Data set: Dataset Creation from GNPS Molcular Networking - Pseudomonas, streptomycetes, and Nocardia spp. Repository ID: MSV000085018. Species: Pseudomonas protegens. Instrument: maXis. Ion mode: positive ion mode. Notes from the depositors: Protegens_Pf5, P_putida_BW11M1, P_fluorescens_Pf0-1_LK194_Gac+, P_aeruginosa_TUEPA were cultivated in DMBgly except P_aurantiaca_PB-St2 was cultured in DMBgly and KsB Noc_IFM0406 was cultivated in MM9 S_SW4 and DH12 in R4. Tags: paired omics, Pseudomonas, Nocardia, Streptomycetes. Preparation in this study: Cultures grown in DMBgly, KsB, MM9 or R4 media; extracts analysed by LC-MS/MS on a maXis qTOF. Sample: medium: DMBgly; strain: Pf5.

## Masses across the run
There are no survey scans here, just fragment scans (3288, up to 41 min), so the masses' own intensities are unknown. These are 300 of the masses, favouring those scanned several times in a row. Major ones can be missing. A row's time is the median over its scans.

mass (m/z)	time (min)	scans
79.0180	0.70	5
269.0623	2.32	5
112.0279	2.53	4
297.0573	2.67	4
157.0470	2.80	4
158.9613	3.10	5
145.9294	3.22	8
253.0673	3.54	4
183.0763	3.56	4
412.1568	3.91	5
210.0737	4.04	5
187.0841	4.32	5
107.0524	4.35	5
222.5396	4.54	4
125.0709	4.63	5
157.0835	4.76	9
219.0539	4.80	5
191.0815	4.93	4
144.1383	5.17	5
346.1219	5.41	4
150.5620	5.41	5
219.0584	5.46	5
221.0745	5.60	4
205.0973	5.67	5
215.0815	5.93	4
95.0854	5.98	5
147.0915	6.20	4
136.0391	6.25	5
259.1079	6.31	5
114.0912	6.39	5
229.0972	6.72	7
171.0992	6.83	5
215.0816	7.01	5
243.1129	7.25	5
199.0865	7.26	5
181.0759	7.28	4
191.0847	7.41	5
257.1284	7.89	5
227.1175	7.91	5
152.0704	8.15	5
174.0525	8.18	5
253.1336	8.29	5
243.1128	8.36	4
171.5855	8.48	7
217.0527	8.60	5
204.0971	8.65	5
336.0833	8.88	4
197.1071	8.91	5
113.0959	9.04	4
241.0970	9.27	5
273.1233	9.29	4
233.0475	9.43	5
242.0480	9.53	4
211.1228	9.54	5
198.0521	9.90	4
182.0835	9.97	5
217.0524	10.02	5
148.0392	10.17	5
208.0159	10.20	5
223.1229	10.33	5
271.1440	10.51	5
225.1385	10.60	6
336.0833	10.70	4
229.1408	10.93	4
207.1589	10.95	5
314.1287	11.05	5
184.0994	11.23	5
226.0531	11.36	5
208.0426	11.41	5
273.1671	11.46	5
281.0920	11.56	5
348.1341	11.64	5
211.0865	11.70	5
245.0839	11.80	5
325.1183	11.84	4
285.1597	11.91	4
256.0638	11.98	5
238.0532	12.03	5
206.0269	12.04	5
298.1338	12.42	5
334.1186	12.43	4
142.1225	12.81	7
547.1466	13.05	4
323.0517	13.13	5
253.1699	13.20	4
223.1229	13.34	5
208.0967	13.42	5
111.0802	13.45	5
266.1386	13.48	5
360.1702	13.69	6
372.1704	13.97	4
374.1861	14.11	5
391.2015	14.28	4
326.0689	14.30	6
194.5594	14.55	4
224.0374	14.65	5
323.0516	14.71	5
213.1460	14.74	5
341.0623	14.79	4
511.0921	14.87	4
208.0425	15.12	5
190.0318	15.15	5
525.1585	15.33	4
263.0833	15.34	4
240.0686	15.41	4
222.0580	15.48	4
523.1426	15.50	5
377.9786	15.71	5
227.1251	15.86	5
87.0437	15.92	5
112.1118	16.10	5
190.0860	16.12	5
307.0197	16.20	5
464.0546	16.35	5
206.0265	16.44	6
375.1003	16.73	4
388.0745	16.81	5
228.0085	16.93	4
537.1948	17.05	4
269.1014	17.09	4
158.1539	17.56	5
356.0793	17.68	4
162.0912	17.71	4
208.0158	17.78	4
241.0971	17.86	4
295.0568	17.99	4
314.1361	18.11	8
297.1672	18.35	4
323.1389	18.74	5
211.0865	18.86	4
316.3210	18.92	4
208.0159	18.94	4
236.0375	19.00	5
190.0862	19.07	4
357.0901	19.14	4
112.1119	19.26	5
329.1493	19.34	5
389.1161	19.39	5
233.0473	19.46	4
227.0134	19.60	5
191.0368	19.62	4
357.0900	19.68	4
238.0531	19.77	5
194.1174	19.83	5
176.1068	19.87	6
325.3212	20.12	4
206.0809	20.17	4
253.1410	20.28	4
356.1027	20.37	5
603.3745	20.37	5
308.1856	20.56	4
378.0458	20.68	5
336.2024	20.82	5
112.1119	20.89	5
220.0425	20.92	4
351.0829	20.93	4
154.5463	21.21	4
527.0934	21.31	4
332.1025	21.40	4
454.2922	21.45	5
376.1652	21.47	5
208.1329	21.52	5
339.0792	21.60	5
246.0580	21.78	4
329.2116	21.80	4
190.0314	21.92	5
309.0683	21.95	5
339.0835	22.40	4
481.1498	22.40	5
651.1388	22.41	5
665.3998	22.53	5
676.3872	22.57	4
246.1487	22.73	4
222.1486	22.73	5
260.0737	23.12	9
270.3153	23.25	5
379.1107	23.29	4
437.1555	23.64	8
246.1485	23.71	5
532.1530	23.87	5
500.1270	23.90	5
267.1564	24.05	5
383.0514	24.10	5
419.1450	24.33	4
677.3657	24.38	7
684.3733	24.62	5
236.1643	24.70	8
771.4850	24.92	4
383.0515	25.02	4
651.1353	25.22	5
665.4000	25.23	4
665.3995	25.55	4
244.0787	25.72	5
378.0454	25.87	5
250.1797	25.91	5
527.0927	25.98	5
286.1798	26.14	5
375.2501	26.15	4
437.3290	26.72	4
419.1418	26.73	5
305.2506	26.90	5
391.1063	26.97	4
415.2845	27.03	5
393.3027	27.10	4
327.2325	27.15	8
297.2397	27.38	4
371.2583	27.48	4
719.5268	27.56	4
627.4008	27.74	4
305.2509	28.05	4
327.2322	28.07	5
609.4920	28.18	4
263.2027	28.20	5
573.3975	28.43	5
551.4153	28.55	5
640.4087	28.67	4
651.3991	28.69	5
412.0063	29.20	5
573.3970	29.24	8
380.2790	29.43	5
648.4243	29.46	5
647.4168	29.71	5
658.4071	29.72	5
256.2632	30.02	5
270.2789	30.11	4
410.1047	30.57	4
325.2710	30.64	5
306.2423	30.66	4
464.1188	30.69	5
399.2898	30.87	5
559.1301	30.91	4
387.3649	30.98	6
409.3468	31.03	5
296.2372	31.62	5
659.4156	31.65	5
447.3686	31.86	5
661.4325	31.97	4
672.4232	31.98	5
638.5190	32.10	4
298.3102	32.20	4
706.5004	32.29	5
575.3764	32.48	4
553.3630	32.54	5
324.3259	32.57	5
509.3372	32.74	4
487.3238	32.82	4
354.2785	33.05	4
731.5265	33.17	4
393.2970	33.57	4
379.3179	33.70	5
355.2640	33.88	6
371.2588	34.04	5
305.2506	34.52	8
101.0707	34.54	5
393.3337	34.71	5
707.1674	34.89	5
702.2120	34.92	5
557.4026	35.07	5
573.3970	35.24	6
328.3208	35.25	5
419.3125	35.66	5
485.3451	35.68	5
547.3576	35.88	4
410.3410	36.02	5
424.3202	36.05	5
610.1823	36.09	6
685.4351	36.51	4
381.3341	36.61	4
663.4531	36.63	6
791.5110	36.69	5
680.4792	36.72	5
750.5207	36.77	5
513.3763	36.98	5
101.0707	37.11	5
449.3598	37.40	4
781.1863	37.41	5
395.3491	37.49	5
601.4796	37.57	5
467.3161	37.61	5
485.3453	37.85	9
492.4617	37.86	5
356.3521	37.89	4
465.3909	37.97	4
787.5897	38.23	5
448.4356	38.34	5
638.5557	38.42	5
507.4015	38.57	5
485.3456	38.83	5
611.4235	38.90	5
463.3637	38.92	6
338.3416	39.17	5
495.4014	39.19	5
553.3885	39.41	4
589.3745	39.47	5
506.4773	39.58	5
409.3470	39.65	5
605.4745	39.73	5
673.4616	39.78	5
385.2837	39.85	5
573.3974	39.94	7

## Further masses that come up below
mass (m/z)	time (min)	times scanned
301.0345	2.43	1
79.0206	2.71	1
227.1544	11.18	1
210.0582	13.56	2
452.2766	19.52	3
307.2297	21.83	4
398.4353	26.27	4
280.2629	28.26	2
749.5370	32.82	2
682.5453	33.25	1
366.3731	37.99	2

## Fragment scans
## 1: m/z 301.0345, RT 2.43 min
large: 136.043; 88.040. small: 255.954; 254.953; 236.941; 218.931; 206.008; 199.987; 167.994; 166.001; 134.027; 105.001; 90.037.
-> [M+H]+ of C8H16N2O4S3; best candidate, uncertain: CC(N)(CSSSCC(C)(N)C(=O)O)C(=O)O.
Peak formulas, by exact mass:
  m/z 136.043 C4H10NO2S+
  m/z 90.037 C3H8NS+
  m/z 88.040 C3H6NO2+
Candidates for C8H16N2O4S3 [M+H]+, with the chance of each:
  CC(N)(CSSSCC(C)(N)C(=O)O)C(=O)O (0.51)
  not listed (0.49)

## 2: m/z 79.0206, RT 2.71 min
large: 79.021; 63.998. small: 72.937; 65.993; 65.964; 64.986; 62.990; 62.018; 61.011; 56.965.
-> Likely Dimethyl sulfoxide, C[S+](C)[O-] (C2H6OS, [M+H]+).
Peak formulas, by exact mass:
  m/z 79.021 C2H7OS+ precursor
  m/z 62.990 CH3OS+ loss of CH4
  m/z 61.011 C2H5S+ loss of H2O
Candidates for C2H6OS [M+H]+, with the chance of each:
  Dimethyl sulfoxide, C[S+](C)[O-] (0.76)
  not listed (0.24)

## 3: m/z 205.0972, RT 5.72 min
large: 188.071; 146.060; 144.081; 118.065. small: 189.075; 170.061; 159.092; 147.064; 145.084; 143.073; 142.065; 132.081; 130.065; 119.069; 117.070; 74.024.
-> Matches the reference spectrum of Tryptophan. Formula C11H12N2O2, ion [M+H]+, structure NC(Cc1c[nH]c2ccccc12)C(=O)O. A positional isomer or stereoisomer could give the same spectrum. (Organoheterocyclic compounds / Indoles and derivatives).
Peak formulas, by exact mass:
  m/z 188.071 C11H10NO2+ loss of NH3
  m/z 170.061 C11H8NO+ loss of H2O + NH3
  m/z 159.092 C10H11N2+ tryptophan immonium
  m/z 146.060 C9H8NO+ loss of C2H5NO
  m/z 144.081 C10H10N+ loss of CH3NO2
  m/z 142.065 C10H8N+ loss of CH5NO2
  m/z 132.081 C9H10N+ (piece *Cc1c[nH]c2ccccc12)
  m/z 130.065 C9H8N+ indolylmethyl (quinolinium)
  m/z 118.065 C8H8N+ (piece *c1c[nH]c2ccccc12)
  m/z 117.070 C9H9+ loss of C2H4N2O2
  m/z 74.024 C2H4NO2+

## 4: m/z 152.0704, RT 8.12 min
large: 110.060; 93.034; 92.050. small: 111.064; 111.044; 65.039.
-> [M+H]+ of Acetaminophen (C8H9NO2); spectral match. CC(=O)Nc1ccc(O)cc1 Ambiguous: 3-Acetamidophenol (CC(=O)Nc1cccc(O)c1) fits too. Belongs to Benzenoids / Phenols.
Peak formulas, by exact mass:
  m/z 111.044 C6H7O2+ loss of C2H3N
  m/z 110.060 C6H8NO+ loss of C2H2O
  m/z 93.034 C6H5O+ loss of C2H5NO
  m/z 92.050 C6H6N+ loss of C2H4O2

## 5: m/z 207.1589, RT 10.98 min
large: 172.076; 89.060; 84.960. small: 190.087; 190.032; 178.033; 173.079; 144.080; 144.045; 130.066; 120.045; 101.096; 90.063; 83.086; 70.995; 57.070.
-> Likely Triethylene glycol monobutyl ether, CCCCOCCOCCOCCO (C10H22O4, [M+H]+). Class: Organooxygen compounds.
Peak formulas, by exact mass:
  m/z 101.096 C6H13O+ (piece *CCOCCCC)
  m/z 89.060 C4H9O2+ (piece *CCOCCO)
  m/z 83.086 C6H11+
  m/z 57.070 C4H9+ (piece *CCCC)
Candidates for C10H22O4 [M+H]+, with the chance of each:
  Triethylene glycol monobutyl ether, CCCCOCCOCCOCCO (0.73)
  not listed (0.27)

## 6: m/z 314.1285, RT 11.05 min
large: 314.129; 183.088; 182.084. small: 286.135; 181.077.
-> [M+H]+ of C20H15N3O; best candidate, uncertain: 3-(9H-pyrido[3,4-b]indol-1-ylmethyl)-1,3-dihydroindol-2-one, O=C1Nc2ccccc2C1Cc1nccc2c1[nH]c1ccccc12.
Peak formulas, by exact mass:
  m/z 314.129 C20H16N3O+ precursor
  m/z 182.084 C12H10N2+•
  m/z 181.077 C12H9N2+
Candidates for C20H15N3O [M+H]+, with the chance of each:
  3-(9H-pyrido[3,4-b]indol-1-ylmethyl)-1,3-dihydroindol-2-one, O=C1Nc2ccccc2C1Cc1nccc2c1[nH]c1ccccc12 (0.66)
  not listed (0.34)

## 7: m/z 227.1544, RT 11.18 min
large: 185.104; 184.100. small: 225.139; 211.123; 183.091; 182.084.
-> [M+H]+ of C15H18N2; best candidate, uncertain: N-Isopropyl-N-phenyl-p-phenylenediamine, CC(C)Nc1ccc(Nc2ccccc2)cc1.
Peak formulas, by exact mass:
  m/z 184.100 C12H12N2+•
  m/z 183.091 C12H11N2+ loss of C3H8
Candidates for C15H18N2 [M+H]+, with the chance of each:
  N-Isopropyl-N-phenyl-p-phenylenediamine, CC(C)Nc1ccc(Nc2ccccc2)cc1 (0.58)
  not listed (0.42)

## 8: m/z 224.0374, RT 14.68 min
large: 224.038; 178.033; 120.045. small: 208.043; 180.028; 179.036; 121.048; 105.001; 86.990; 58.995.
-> [M+H]+ of Dihydroaeruginoic acid (C10H9NO3S); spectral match. O=C(O)C1CSC(c2ccccc2O)=N1. Compound class: Organic acids and derivatives / Carboxylic acids and derivatives.
Peak formulas, by exact mass:
  m/z 224.038 C10H10NO3S+ precursor
  m/z 178.033 C9H8NOS+ loss of CH2O2
  m/z 120.045 C7H6NO+
  m/z 105.001 C3H5O2S+
  m/z 86.990 C3H3OS+
  m/z 58.995 C2H3S+

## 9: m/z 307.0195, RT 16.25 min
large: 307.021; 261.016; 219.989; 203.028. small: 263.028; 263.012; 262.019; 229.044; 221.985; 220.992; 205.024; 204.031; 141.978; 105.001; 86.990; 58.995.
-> [M+H]+ of C13H10N2O3S2; best candidate, uncertain: O=C(O)C1CSC(c2csc(-c3ccccc3O)n2)=N1. Class: Carboxylic acids and derivatives.
Peak formulas, by exact mass:
  m/z 307.021 C13H11N2O3S2+ precursor
  m/z 261.016 C12H9N2OS2+ loss of CH2O2
  m/z 229.044 C12H9N2OS+ loss of CH2O2S
  m/z 219.989 C10H6NOS2+ loss of C3H5NO2
  m/z 203.028 C10H7N2OS+
  m/z 86.990 C3H3OS+
Candidates for C13H10N2O3S2 [M+H]+, with the chance of each:
  O=C(O)C1CSC(c2csc(-c3ccccc3O)n2)=N1 (0.53)
  C=COc1ccc2nc(C3=NC(C(=O)O)CS3)sc2c1 (0.06)
  O=C(O)C1CSC(C=Cc2nc3ccc(O)cc3s2)=N1 (0.03)
  not listed (0.38)

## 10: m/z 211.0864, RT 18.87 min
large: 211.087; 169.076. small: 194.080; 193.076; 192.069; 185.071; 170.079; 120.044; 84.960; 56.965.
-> C13H10N2O, seen as [M+H]+; assigned to 1-acetyl beta carboline, CC(=O)c1nccc2c1[nH]c1ccccc12. Class: Harmala alkaloids.
Peak formulas, by exact mass:
  m/z 211.087 C13H11N2O+ precursor
  m/z 193.076 C13H9N2+ loss of H2O
  m/z 185.071 C11H9N2O+ loss of C2H2
  m/z 169.076 C11H9N2+ loss of C2H2O
Candidates for C13H10N2O [M+H]+, with the chance of each:
  1-acetyl beta carboline, CC(=O)c1nccc2c1[nH]c1ccccc12 (0.91)
  not listed (0.09)

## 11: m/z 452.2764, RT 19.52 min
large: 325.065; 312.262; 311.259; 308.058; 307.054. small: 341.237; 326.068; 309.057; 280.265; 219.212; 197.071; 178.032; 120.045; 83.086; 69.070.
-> [M+H]+ of LPE 16:1, C21H42NO7P (rule-based lipid annotation). Double-bond position and branching are not determined.
Peak formulas, by exact mass:
  m/z 311.259 C19H35O3+
  m/z 120.045 C7H6NO+

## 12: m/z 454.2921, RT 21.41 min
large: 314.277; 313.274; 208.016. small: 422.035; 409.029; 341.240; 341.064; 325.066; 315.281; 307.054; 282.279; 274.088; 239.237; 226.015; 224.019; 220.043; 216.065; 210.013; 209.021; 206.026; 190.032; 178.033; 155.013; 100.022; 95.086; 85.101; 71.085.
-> Level 3: LPE 16:0 | C21H44NO7P | [M+H]+.
Peak formulas, by exact mass:
  m/z 313.274 C19H37O3+
  m/z 282.279 C18H36NO+
  m/z 95.086 C7H11+
  m/z 71.085 C5H11+

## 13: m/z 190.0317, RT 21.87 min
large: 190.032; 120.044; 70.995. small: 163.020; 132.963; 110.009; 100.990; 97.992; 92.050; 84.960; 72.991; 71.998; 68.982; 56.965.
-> [M+H-H2O]+ of C10H9NO2S; best candidate, uncertain: Aeruginol, OCc1csc(-c2ccccc2O)n1. This spectrum alone may not be enough to confirm it.
Peak formulas, by exact mass:
  m/z 190.032 C10H8NOS+ precursor
  m/z 120.044 C7H6NO+ loss of C3H2S
  m/z 70.995 C3H3S+
Candidates for C10H9NO2S [M+H-H2O]+, with the chance of each:
  Aeruginol, OCc1csc(-c2ccccc2O)n1 (0.53)
  not listed (0.47)

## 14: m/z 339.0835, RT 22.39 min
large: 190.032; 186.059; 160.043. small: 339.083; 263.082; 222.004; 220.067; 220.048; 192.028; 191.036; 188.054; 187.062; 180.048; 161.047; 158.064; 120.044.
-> Tentative: Pyochelin Methyl Ester (C15H18N2O3S2, [M+H]+), COC(=O)C1CSC(C2CSC(c3ccccc3O)=N2)N1C, or a close isomer. (Carboxylic acids and derivatives).
Peak formulas, by exact mass:
  m/z 339.083 C15H19N2O3S2+ precursor
  m/z 222.004 C10H8NOS2+
  m/z 190.032 C10H8NOS+
  m/z 186.059 C8H12NO2S+
  m/z 180.048 C9H10NOS+
  m/z 160.043 C6H10NO2S+
  m/z 158.064 C7H12NOS+
  m/z 120.044 C7H6NO+

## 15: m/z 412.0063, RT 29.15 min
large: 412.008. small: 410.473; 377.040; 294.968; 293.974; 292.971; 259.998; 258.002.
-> Tentatively Pyonitrin D, Oc1ccccc1-c1nc(-c2nc3c(Cl)cccc3c3c(Cl)c[nH]c23)cs1 or a related isomer (C20H11Cl2N3OS, [M+H]+). Class: Quinolines and derivatives.
Peak formulas, by exact mass:
  m/z 412.008 C20H12Cl2N3OS+ precursor
  m/z 377.040 C20H12ClN3OS+•
  m/z 292.971 C13H7Cl2N2S+
Candidates for C20H11Cl2N3OS [M+H]+, with the chance of each:
  Pyonitrin D, Oc1ccccc1-c1nc(-c2nc3c(Cl)cccc3c3c(Cl)c[nH]c23)cs1 (0.24)
  not listed (0.76)

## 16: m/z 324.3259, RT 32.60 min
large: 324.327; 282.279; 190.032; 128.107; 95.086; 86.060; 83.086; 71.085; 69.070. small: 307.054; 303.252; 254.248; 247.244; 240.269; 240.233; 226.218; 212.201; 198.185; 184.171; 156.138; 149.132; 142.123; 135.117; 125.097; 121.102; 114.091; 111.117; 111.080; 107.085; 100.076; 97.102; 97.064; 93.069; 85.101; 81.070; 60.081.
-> Tentatively the lipid FA 16:1 amide of isoamylamine (C21H41NO, [M+H]+).
Peak formulas, by exact mass:
  m/z 324.327 C21H42NO+ precursor
  m/z 282.279 C18H36NO+ loss of C3H6
  m/z 254.248 C16H32NO+ loss of C5H10
  m/z 240.269 C16H34N+ loss of C5H8O
  m/z 240.233 C15H30NO+ loss of C6H12
  m/z 212.201 C13H26NO+
  m/z 198.185 C12H24NO+
  m/z 184.171 C11H22NO+
  m/z 156.138 C9H18NO+
  m/z 149.132 C11H17+
  m/z 142.123 C8H16NO+
  m/z 135.117 C10H15+
  m/z 128.107 C7H14NO+
  m/z 125.097 C8H13O+
  m/z 121.102 C9H13+
  m/z 114.091 C6H12NO+
  m/z 111.117 C8H15+
  m/z 111.080 C7H11O+
  m/z 107.085 C8H11+
  m/z 100.076 C5H10NO+
  m/z 97.102 C7H13+
  m/z 97.064 C6H9O+
  m/z 95.086 C7H11+
  m/z 93.069 C7H9+
  m/z 86.060 C4H8NO+
  m/z 85.101 C6H13+
  m/z 83.086 C6H11+
  m/z 81.070 C6H9+
  m/z 71.085 C5H11+
  m/z 69.070 C5H9+
  m/z 60.081 C3H10N+

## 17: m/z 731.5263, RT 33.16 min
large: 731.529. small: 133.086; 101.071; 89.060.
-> Tentatively CCCCCCCCC=CCCCCCCCCOCCOCCOCCOCCOCCOCCOCCOCCOCCOCCO or a related isomer (C38H76O11, [M+Na]+). This ion alone may not settle the call.

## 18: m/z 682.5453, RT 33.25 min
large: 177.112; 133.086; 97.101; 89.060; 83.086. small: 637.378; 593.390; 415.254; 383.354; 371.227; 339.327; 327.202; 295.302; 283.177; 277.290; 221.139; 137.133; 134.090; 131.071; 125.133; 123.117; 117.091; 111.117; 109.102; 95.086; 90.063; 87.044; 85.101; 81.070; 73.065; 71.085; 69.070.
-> Tentatively CCCCCCCCC=CCCCCCCCCOCCOCCOCCOCCOCCOCCOCCOCCOCCO or a related isomer (C36H72O10, [M+NH4]+). Class: Organooxygen compounds.
Peak formulas, by exact mass:
  m/z 415.254 C18H39O10+
  m/z 339.327 C22H43O2+
  m/z 277.290 C20H37+
  m/z 125.133 C9H17+
  m/z 123.117 C9H15+
  m/z 117.091 C6H13O2+
  m/z 111.117 C8H15+
  m/z 109.102 C8H13+
  m/z 97.101 C7H13+
  m/z 95.086 C7H11+
  m/z 87.044 C4H7O2+
  m/z 85.101 C6H13+
  m/z 83.086 C6H11+
  m/z 81.070 C6H9+
  m/z 73.065 C4H9O+
  m/z 71.085 C5H11+
  m/z 69.070 C5H9+

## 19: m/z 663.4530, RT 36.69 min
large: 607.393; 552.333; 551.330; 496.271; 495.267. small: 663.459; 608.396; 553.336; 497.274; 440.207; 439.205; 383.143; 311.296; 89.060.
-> C42H63O4P, seen as [M+H]+. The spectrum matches Tris(2,4-di-tert-butylphenyl)phosphate, CC(C)(C)c1ccc(OP(=O)(Oc2ccc(C(C)(C)C)cc2C(C)(C)C)Oc2ccc(C(C)(C)C)cc2C(C)(C)C)c(C(C)(C)C)c1 (MSI level 2). (Organic phosphoric acids and derivatives).
Peak formulas, by exact mass:
  m/z 607.393 C38H56O4P+ loss of C4H8
  m/z 551.330 C34H48O4P+
  m/z 495.267 C30H40O4P+
  m/z 439.205 C26H32O4P+
  m/z 383.143 C22H24O4P+

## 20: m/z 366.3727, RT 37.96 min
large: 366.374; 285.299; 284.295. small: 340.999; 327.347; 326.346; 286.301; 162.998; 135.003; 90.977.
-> Likely N-cyclohexyloctadecanamide, CCCCCCCCCCCCCCCCCC(=O)NC1CCCCC1 or a close isomer (C24H47NO, [M+H]+). This scan alone may not settle the call.
Peak formulas, by exact mass:
  m/z 366.374 C24H48NO+ precursor
  m/z 284.295 C18H38NO+ loss of C6H10

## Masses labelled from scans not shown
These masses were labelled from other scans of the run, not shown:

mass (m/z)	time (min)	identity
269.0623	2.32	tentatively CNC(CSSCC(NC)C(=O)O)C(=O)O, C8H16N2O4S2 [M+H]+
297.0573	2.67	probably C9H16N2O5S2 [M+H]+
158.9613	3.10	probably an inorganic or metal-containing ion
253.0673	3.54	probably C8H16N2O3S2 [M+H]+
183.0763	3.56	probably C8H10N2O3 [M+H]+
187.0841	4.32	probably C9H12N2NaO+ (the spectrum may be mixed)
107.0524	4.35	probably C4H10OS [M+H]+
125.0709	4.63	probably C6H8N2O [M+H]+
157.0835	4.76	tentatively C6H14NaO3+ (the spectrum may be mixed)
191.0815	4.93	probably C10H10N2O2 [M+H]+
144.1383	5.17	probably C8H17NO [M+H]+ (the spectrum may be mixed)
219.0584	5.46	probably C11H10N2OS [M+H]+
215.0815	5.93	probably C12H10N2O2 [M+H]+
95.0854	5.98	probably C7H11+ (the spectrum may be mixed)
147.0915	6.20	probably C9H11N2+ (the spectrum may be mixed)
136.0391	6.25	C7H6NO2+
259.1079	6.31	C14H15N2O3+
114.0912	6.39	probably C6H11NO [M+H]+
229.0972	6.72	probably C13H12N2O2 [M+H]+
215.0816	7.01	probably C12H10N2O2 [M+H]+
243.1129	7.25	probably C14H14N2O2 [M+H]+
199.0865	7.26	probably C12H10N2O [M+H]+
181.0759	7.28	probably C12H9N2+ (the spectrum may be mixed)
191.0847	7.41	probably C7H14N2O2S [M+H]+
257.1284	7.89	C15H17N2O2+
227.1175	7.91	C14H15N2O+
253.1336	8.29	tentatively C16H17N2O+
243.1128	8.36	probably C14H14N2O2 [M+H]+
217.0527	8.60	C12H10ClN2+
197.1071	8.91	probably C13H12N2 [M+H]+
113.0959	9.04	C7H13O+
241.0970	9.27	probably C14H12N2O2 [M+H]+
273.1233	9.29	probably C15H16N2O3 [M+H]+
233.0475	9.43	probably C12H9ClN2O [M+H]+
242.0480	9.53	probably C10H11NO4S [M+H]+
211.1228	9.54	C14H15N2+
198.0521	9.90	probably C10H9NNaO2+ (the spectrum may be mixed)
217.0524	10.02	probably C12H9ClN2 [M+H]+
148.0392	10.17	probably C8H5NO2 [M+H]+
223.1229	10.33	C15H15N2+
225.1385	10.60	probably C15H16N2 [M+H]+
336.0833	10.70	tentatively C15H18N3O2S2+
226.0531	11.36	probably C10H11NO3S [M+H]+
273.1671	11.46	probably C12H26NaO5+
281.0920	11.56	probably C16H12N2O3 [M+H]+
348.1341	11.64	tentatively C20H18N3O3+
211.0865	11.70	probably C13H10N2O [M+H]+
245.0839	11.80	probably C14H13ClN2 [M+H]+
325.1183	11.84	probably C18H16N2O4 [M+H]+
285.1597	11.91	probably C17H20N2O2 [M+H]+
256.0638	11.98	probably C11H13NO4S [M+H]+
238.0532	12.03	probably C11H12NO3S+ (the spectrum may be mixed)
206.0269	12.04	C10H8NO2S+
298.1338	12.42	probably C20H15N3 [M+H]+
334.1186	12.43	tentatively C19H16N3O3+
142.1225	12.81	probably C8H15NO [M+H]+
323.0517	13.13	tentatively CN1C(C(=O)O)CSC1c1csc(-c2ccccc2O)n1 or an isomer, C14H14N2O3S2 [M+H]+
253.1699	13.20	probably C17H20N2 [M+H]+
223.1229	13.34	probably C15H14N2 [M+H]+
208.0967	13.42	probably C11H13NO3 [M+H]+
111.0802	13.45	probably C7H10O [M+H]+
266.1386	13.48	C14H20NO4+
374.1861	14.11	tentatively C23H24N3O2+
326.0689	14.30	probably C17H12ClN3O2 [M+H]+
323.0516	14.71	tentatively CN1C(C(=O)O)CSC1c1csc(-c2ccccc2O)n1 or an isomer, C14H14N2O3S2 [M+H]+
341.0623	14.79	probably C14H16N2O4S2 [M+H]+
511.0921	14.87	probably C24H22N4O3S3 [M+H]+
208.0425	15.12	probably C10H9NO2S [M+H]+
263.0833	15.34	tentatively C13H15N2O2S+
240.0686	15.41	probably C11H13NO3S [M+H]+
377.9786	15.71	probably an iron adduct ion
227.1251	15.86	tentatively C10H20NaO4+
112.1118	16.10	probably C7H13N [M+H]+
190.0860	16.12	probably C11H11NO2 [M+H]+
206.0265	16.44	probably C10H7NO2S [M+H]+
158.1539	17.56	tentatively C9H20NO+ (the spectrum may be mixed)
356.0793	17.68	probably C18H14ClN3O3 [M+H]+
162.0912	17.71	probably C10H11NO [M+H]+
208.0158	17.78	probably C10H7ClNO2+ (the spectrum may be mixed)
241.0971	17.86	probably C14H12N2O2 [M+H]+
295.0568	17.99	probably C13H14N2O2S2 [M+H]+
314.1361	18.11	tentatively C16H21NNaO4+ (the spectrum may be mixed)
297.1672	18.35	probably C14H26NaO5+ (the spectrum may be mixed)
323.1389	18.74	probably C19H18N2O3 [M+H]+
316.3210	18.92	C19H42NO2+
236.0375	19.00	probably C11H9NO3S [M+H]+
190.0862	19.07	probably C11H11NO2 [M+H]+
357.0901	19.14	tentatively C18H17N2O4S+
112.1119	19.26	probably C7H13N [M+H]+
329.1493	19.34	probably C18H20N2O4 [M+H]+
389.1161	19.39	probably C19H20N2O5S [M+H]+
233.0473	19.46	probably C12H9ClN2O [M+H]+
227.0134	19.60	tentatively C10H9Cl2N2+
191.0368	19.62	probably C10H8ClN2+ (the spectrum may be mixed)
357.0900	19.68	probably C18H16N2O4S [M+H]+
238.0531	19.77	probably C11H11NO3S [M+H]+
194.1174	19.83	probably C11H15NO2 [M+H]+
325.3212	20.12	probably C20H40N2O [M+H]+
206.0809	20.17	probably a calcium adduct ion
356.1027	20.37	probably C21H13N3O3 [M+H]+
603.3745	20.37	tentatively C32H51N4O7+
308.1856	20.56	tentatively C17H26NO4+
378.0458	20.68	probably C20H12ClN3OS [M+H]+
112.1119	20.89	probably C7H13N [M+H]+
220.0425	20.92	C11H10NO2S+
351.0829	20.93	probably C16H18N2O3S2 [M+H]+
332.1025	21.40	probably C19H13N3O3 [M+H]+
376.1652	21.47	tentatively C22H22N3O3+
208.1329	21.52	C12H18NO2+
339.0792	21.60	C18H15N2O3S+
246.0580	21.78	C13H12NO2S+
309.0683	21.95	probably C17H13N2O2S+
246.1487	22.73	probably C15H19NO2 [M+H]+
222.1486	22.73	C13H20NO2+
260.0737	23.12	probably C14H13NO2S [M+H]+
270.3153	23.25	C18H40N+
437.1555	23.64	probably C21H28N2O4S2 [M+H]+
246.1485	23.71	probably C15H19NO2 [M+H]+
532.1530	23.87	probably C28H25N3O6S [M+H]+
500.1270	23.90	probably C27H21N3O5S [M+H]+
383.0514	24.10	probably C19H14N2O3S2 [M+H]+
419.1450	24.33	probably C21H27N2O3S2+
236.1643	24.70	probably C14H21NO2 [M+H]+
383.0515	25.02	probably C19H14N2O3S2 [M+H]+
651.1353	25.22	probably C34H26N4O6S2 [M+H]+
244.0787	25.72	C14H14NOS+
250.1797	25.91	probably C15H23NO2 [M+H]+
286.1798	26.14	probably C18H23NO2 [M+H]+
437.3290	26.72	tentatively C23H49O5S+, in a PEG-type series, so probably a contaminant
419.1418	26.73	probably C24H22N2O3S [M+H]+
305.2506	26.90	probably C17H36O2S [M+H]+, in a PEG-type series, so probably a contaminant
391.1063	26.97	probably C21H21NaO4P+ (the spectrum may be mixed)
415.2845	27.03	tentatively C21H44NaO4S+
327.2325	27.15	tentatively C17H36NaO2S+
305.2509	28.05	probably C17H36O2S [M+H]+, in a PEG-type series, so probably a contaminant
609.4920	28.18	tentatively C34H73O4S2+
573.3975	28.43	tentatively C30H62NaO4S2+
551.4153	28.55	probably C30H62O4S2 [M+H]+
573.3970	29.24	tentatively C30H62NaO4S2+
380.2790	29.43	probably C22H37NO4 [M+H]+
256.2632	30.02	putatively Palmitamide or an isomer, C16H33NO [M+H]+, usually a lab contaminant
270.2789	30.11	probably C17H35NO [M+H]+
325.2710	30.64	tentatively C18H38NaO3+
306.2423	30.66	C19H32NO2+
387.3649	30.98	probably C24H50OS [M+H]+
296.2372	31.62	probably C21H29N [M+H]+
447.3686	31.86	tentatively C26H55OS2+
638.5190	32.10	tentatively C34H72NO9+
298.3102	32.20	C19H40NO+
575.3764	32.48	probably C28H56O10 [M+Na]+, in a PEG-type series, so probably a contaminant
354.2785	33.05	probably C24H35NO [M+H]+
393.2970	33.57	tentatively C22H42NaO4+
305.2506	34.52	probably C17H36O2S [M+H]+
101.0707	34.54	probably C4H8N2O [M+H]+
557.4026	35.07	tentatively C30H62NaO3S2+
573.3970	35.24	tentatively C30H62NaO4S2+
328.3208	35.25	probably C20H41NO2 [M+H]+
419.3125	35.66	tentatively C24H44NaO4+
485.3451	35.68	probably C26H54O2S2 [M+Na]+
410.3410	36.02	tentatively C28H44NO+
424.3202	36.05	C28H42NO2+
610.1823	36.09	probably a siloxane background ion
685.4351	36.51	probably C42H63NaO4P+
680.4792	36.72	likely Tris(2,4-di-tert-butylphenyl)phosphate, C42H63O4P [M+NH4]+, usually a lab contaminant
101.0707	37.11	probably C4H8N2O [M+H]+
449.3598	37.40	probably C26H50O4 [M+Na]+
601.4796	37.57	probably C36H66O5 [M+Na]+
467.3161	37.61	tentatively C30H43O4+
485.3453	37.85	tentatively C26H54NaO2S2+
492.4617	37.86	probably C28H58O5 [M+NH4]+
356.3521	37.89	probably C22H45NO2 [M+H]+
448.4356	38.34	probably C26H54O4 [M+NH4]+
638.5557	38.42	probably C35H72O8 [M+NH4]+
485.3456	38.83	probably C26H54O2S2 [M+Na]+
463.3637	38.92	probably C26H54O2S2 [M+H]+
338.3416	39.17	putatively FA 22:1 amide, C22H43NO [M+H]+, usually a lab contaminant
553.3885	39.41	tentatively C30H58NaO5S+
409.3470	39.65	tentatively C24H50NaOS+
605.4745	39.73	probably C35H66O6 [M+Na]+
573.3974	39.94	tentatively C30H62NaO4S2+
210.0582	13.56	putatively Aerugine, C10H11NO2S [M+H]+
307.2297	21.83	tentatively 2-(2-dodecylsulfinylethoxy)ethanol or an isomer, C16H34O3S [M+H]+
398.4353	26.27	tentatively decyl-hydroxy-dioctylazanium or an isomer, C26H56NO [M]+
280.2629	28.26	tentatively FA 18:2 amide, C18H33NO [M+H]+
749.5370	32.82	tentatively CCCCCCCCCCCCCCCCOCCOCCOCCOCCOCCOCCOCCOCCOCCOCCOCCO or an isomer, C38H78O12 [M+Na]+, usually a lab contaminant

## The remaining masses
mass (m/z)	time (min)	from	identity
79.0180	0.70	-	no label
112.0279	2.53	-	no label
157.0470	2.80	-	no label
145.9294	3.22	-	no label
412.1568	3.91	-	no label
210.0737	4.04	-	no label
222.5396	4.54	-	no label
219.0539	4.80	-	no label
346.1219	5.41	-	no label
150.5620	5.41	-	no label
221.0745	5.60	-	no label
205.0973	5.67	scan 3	putatively Tryptophan, C11H12N2O2 [M+H]+
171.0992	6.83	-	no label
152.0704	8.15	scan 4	putatively Acetaminophen or an isomer, C8H9NO2 [M+H]+
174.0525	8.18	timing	probably [M+Na]+ of the molecule that gives 152.0704 (putatively Acetaminophen or an isomer)
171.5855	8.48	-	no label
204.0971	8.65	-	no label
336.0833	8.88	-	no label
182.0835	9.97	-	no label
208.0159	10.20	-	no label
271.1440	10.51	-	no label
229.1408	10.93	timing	probably [M+Na]+ of the molecule that gives 207.1589 (likely Triethylene glycol monobutyl ether), usually a lab contaminant
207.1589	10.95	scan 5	likely Triethylene glycol monobutyl ether, C10H22O4 [M+H]+, usually a lab contaminant
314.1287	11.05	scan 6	tentatively 3-(9H-pyrido[3,4-b]indol-1-ylmethyl)-1,3-dihydroindol-2-one, C20H15N3O [M+H]+
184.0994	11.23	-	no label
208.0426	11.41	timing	probably [M+H-H2O]+ of the molecule that gives 226.0531 (C10H11NO3S)
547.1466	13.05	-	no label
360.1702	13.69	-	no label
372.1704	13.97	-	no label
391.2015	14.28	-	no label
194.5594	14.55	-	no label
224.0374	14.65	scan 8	putatively Dihydroaeruginoic acid, C10H9NO3S [M+H]+
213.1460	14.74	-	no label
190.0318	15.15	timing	probably [M+H-H2O]+ of the molecule that gives 208.0425 (C10H9NO2S)
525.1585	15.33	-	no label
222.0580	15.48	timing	probably [M+H-H2O]+ of the molecule that gives 240.0686 (C11H13NO3S)
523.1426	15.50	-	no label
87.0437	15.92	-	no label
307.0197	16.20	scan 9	tentatively O=C(O)C1CSC(c2csc(-c3ccccc3O)n2)=N1, C13H10N2O3S2 [M+H]+
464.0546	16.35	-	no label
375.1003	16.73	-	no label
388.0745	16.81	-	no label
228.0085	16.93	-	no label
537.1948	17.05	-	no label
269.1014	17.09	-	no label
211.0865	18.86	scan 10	1-acetyl beta carboline, C13H10N2O [M+H]+
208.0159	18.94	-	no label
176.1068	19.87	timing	probably [M+H-H2O]+ of the molecule that gives 194.1174 (C11H15NO2)
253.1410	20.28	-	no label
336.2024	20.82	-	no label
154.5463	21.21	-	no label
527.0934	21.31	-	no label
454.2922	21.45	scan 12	LPE 16:0, C21H44NO7P [M+H]+
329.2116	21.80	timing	probably [M+Na]+ of the molecule that gives 307.2297 (tentatively 2-(2-dodecylsulfinylethoxy)ethanol or an isomer)
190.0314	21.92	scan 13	tentatively Aeruginol, C10H9NO2S [M+H-H2O]+
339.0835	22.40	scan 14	tentatively Pyochelin Methyl Ester or an isomer, C15H18N2O3S2 [M+H]+
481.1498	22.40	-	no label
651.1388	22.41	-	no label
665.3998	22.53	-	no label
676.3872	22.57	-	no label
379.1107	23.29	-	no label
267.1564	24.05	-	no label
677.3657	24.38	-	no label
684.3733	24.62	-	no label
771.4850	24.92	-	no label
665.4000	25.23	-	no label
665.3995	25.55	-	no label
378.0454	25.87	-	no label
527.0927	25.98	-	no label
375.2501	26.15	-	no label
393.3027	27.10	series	probably an ethoxylated polymer, in a series 44.026 Da apart in neutral mass
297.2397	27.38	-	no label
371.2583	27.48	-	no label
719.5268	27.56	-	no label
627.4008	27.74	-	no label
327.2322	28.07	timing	probably [M+Na]+ of the molecule that gives 305.2509 (C17H36O2S), in a PEG-type series, so probably a contaminant
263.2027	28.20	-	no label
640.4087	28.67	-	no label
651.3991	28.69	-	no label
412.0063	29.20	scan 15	tentatively Pyonitrin D or an isomer, C20H11Cl2N3OS [M+H]+
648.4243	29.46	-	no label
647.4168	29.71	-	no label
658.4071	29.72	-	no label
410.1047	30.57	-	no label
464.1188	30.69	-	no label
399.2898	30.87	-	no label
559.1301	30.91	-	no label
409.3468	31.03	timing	probably [M+Na]+ of the molecule that gives 387.3649 (C24H50OS)
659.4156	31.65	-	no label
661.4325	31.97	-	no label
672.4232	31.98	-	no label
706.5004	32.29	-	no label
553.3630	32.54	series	probably an ethoxylated polymer, in a series 44.026 Da apart in neutral mass
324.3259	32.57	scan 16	tentatively FA 16:1 amide of isoamylamine, C21H41NO [M+H]+
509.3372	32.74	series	probably an ethoxylated polymer, in a series 44.026 Da apart in neutral mass
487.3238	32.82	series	probably an ethoxylated polymer, in a series 44.026 Da apart in neutral mass
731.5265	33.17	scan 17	tentatively CCCCCCCCC=CCCCCCCCCOCCOCCOCCOCCOCCOCCOCCOCCOCCOCCO or an isomer, C38H76O11 [M+Na]+, usually a lab contaminant
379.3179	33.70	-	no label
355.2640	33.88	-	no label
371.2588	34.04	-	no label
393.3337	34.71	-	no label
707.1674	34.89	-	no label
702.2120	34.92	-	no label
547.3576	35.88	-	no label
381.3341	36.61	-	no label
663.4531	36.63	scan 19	putatively Tris(2,4-di-tert-butylphenyl)phosphate, C42H63O4P [M+H]+, usually a lab contaminant
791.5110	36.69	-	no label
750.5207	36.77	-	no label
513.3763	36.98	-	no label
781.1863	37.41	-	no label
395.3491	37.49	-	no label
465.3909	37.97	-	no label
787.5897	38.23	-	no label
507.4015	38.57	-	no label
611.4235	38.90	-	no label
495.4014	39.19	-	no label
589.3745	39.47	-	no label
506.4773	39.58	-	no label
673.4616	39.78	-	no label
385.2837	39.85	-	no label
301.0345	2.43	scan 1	tentatively CC(N)(CSSSCC(C)(N)C(=O)O)C(=O)O, C8H16N2O4S3 [M+H]+
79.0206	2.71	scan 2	likely Dimethyl sulfoxide, C2H6OS [M+H]+, usually a lab contaminant
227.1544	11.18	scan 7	tentatively N-Isopropyl-N-phenyl-p-phenylenediamine, C15H18N2 [M+H]+, usually a lab contaminant
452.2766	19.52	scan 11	LPE 16:1, C21H42NO7P [M+H]+
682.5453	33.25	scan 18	tentatively CCCCCCCCC=CCCCCCCCCOCCOCCOCCOCCOCCOCCOCCOCCOCCO or an isomer, C36H72O10 [M+NH4]+, usually a lab contaminant
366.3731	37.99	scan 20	likely N-cyclohexyloctadecanamide or an isomer, C24H47NO [M+H]+, usually a lab contaminant

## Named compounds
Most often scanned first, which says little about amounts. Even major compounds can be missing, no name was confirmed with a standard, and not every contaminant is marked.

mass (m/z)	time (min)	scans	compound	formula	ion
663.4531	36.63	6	putatively Tris(2,4-di-tert-butylphenyl)phosphate, usually a lab contaminant	C42H63O4P	[M+H]+
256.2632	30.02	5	putatively Palmitamide or an isomer, usually a lab contaminant	C16H33NO	[M+H]+
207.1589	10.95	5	likely Triethylene glycol monobutyl ether, usually a lab contaminant	C10H22O4	[M+H]+
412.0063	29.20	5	tentatively Pyonitrin D or an isomer	C20H11Cl2N3OS	[M+H]+
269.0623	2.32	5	tentatively CNC(CSSCC(NC)C(=O)O)C(=O)O	C8H16N2O4S2	[M+H]+
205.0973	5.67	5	putatively Tryptophan	C11H12N2O2	[M+H]+
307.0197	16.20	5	tentatively O=C(O)C1CSC(c2csc(-c3ccccc3O)n2)=N1	C13H10N2O3S2	[M+H]+
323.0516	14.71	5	tentatively CN1C(C(=O)O)CSC1c1csc(-c2ccccc2O)n1 or an isomer	C14H14N2O3S2	[M+H]+
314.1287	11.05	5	tentatively 3-(9H-pyrido[3,4-b]indol-1-ylmethyl)-1,3-dihydroindol-2-one	C20H15N3O	[M+H]+
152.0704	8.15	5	putatively Acetaminophen or an isomer	C8H9NO2	[M+H]+
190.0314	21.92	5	tentatively Aeruginol	C10H9NO2S	[M+H-H2O]+
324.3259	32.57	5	tentatively FA 16:1 amide of isoamylamine	C21H41NO	[M+H]+
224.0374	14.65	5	putatively Dihydroaeruginoic acid	C10H9NO3S	[M+H]+
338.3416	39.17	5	putatively FA 22:1 amide, usually a lab contaminant	C22H43NO	[M+H]+
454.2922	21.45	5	LPE 16:0	C21H44NO7P	[M+H]+
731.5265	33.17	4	tentatively CCCCCCCCC=CCCCCCCCCOCCOCCOCCOCCOCCOCCOCCOCCOCCOCCO or an isomer, usually a lab contaminant	C38H76O11	[M+Na]+
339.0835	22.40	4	tentatively Pyochelin Methyl Ester or an isomer	C15H18N2O3S2	[M+H]+
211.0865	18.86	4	1-acetyl beta carboline	C13H10N2O	[M+H]+
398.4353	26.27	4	tentatively decyl-hydroxy-dioctylazanium or an isomer	C26H56NO	[M]+
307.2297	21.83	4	tentatively 2-(2-dodecylsulfinylethoxy)ethanol or an isomer	C16H34O3S	[M+H]+
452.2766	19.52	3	LPE 16:1	C21H42NO7P	[M+H]+
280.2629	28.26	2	tentatively FA 18:2 amide	C18H33NO	[M+H]+
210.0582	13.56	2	putatively Aerugine	C10H11NO2S	[M+H]+
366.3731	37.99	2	likely N-cyclohexyloctadecanamide or an isomer, usually a lab contaminant	C24H47NO	[M+H]+
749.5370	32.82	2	tentatively CCCCCCCCCCCCCCCCOCCOCCOCCOCCOCCOCCOCCOCCOCCOCCOCCO or an isomer, usually a lab contaminant	C38H78O12	[M+Na]+
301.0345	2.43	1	tentatively CC(N)(CSSSCC(C)(N)C(=O)O)C(=O)O	C8H16N2O4S3	[M+H]+
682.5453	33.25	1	tentatively CCCCCCCCC=CCCCCCCCCOCCOCCOCCOCCOCCOCCOCCOCCOCCO or an isomer, usually a lab contaminant	C36H72O10	[M+NH4]+
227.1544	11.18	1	tentatively N-Isopropyl-N-phenyl-p-phenylenediamine, usually a lab contaminant	C15H18N2	[M+H]+
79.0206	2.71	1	likely Dimethyl sulfoxide, usually a lab contaminant	C2H6OS	[M+H]+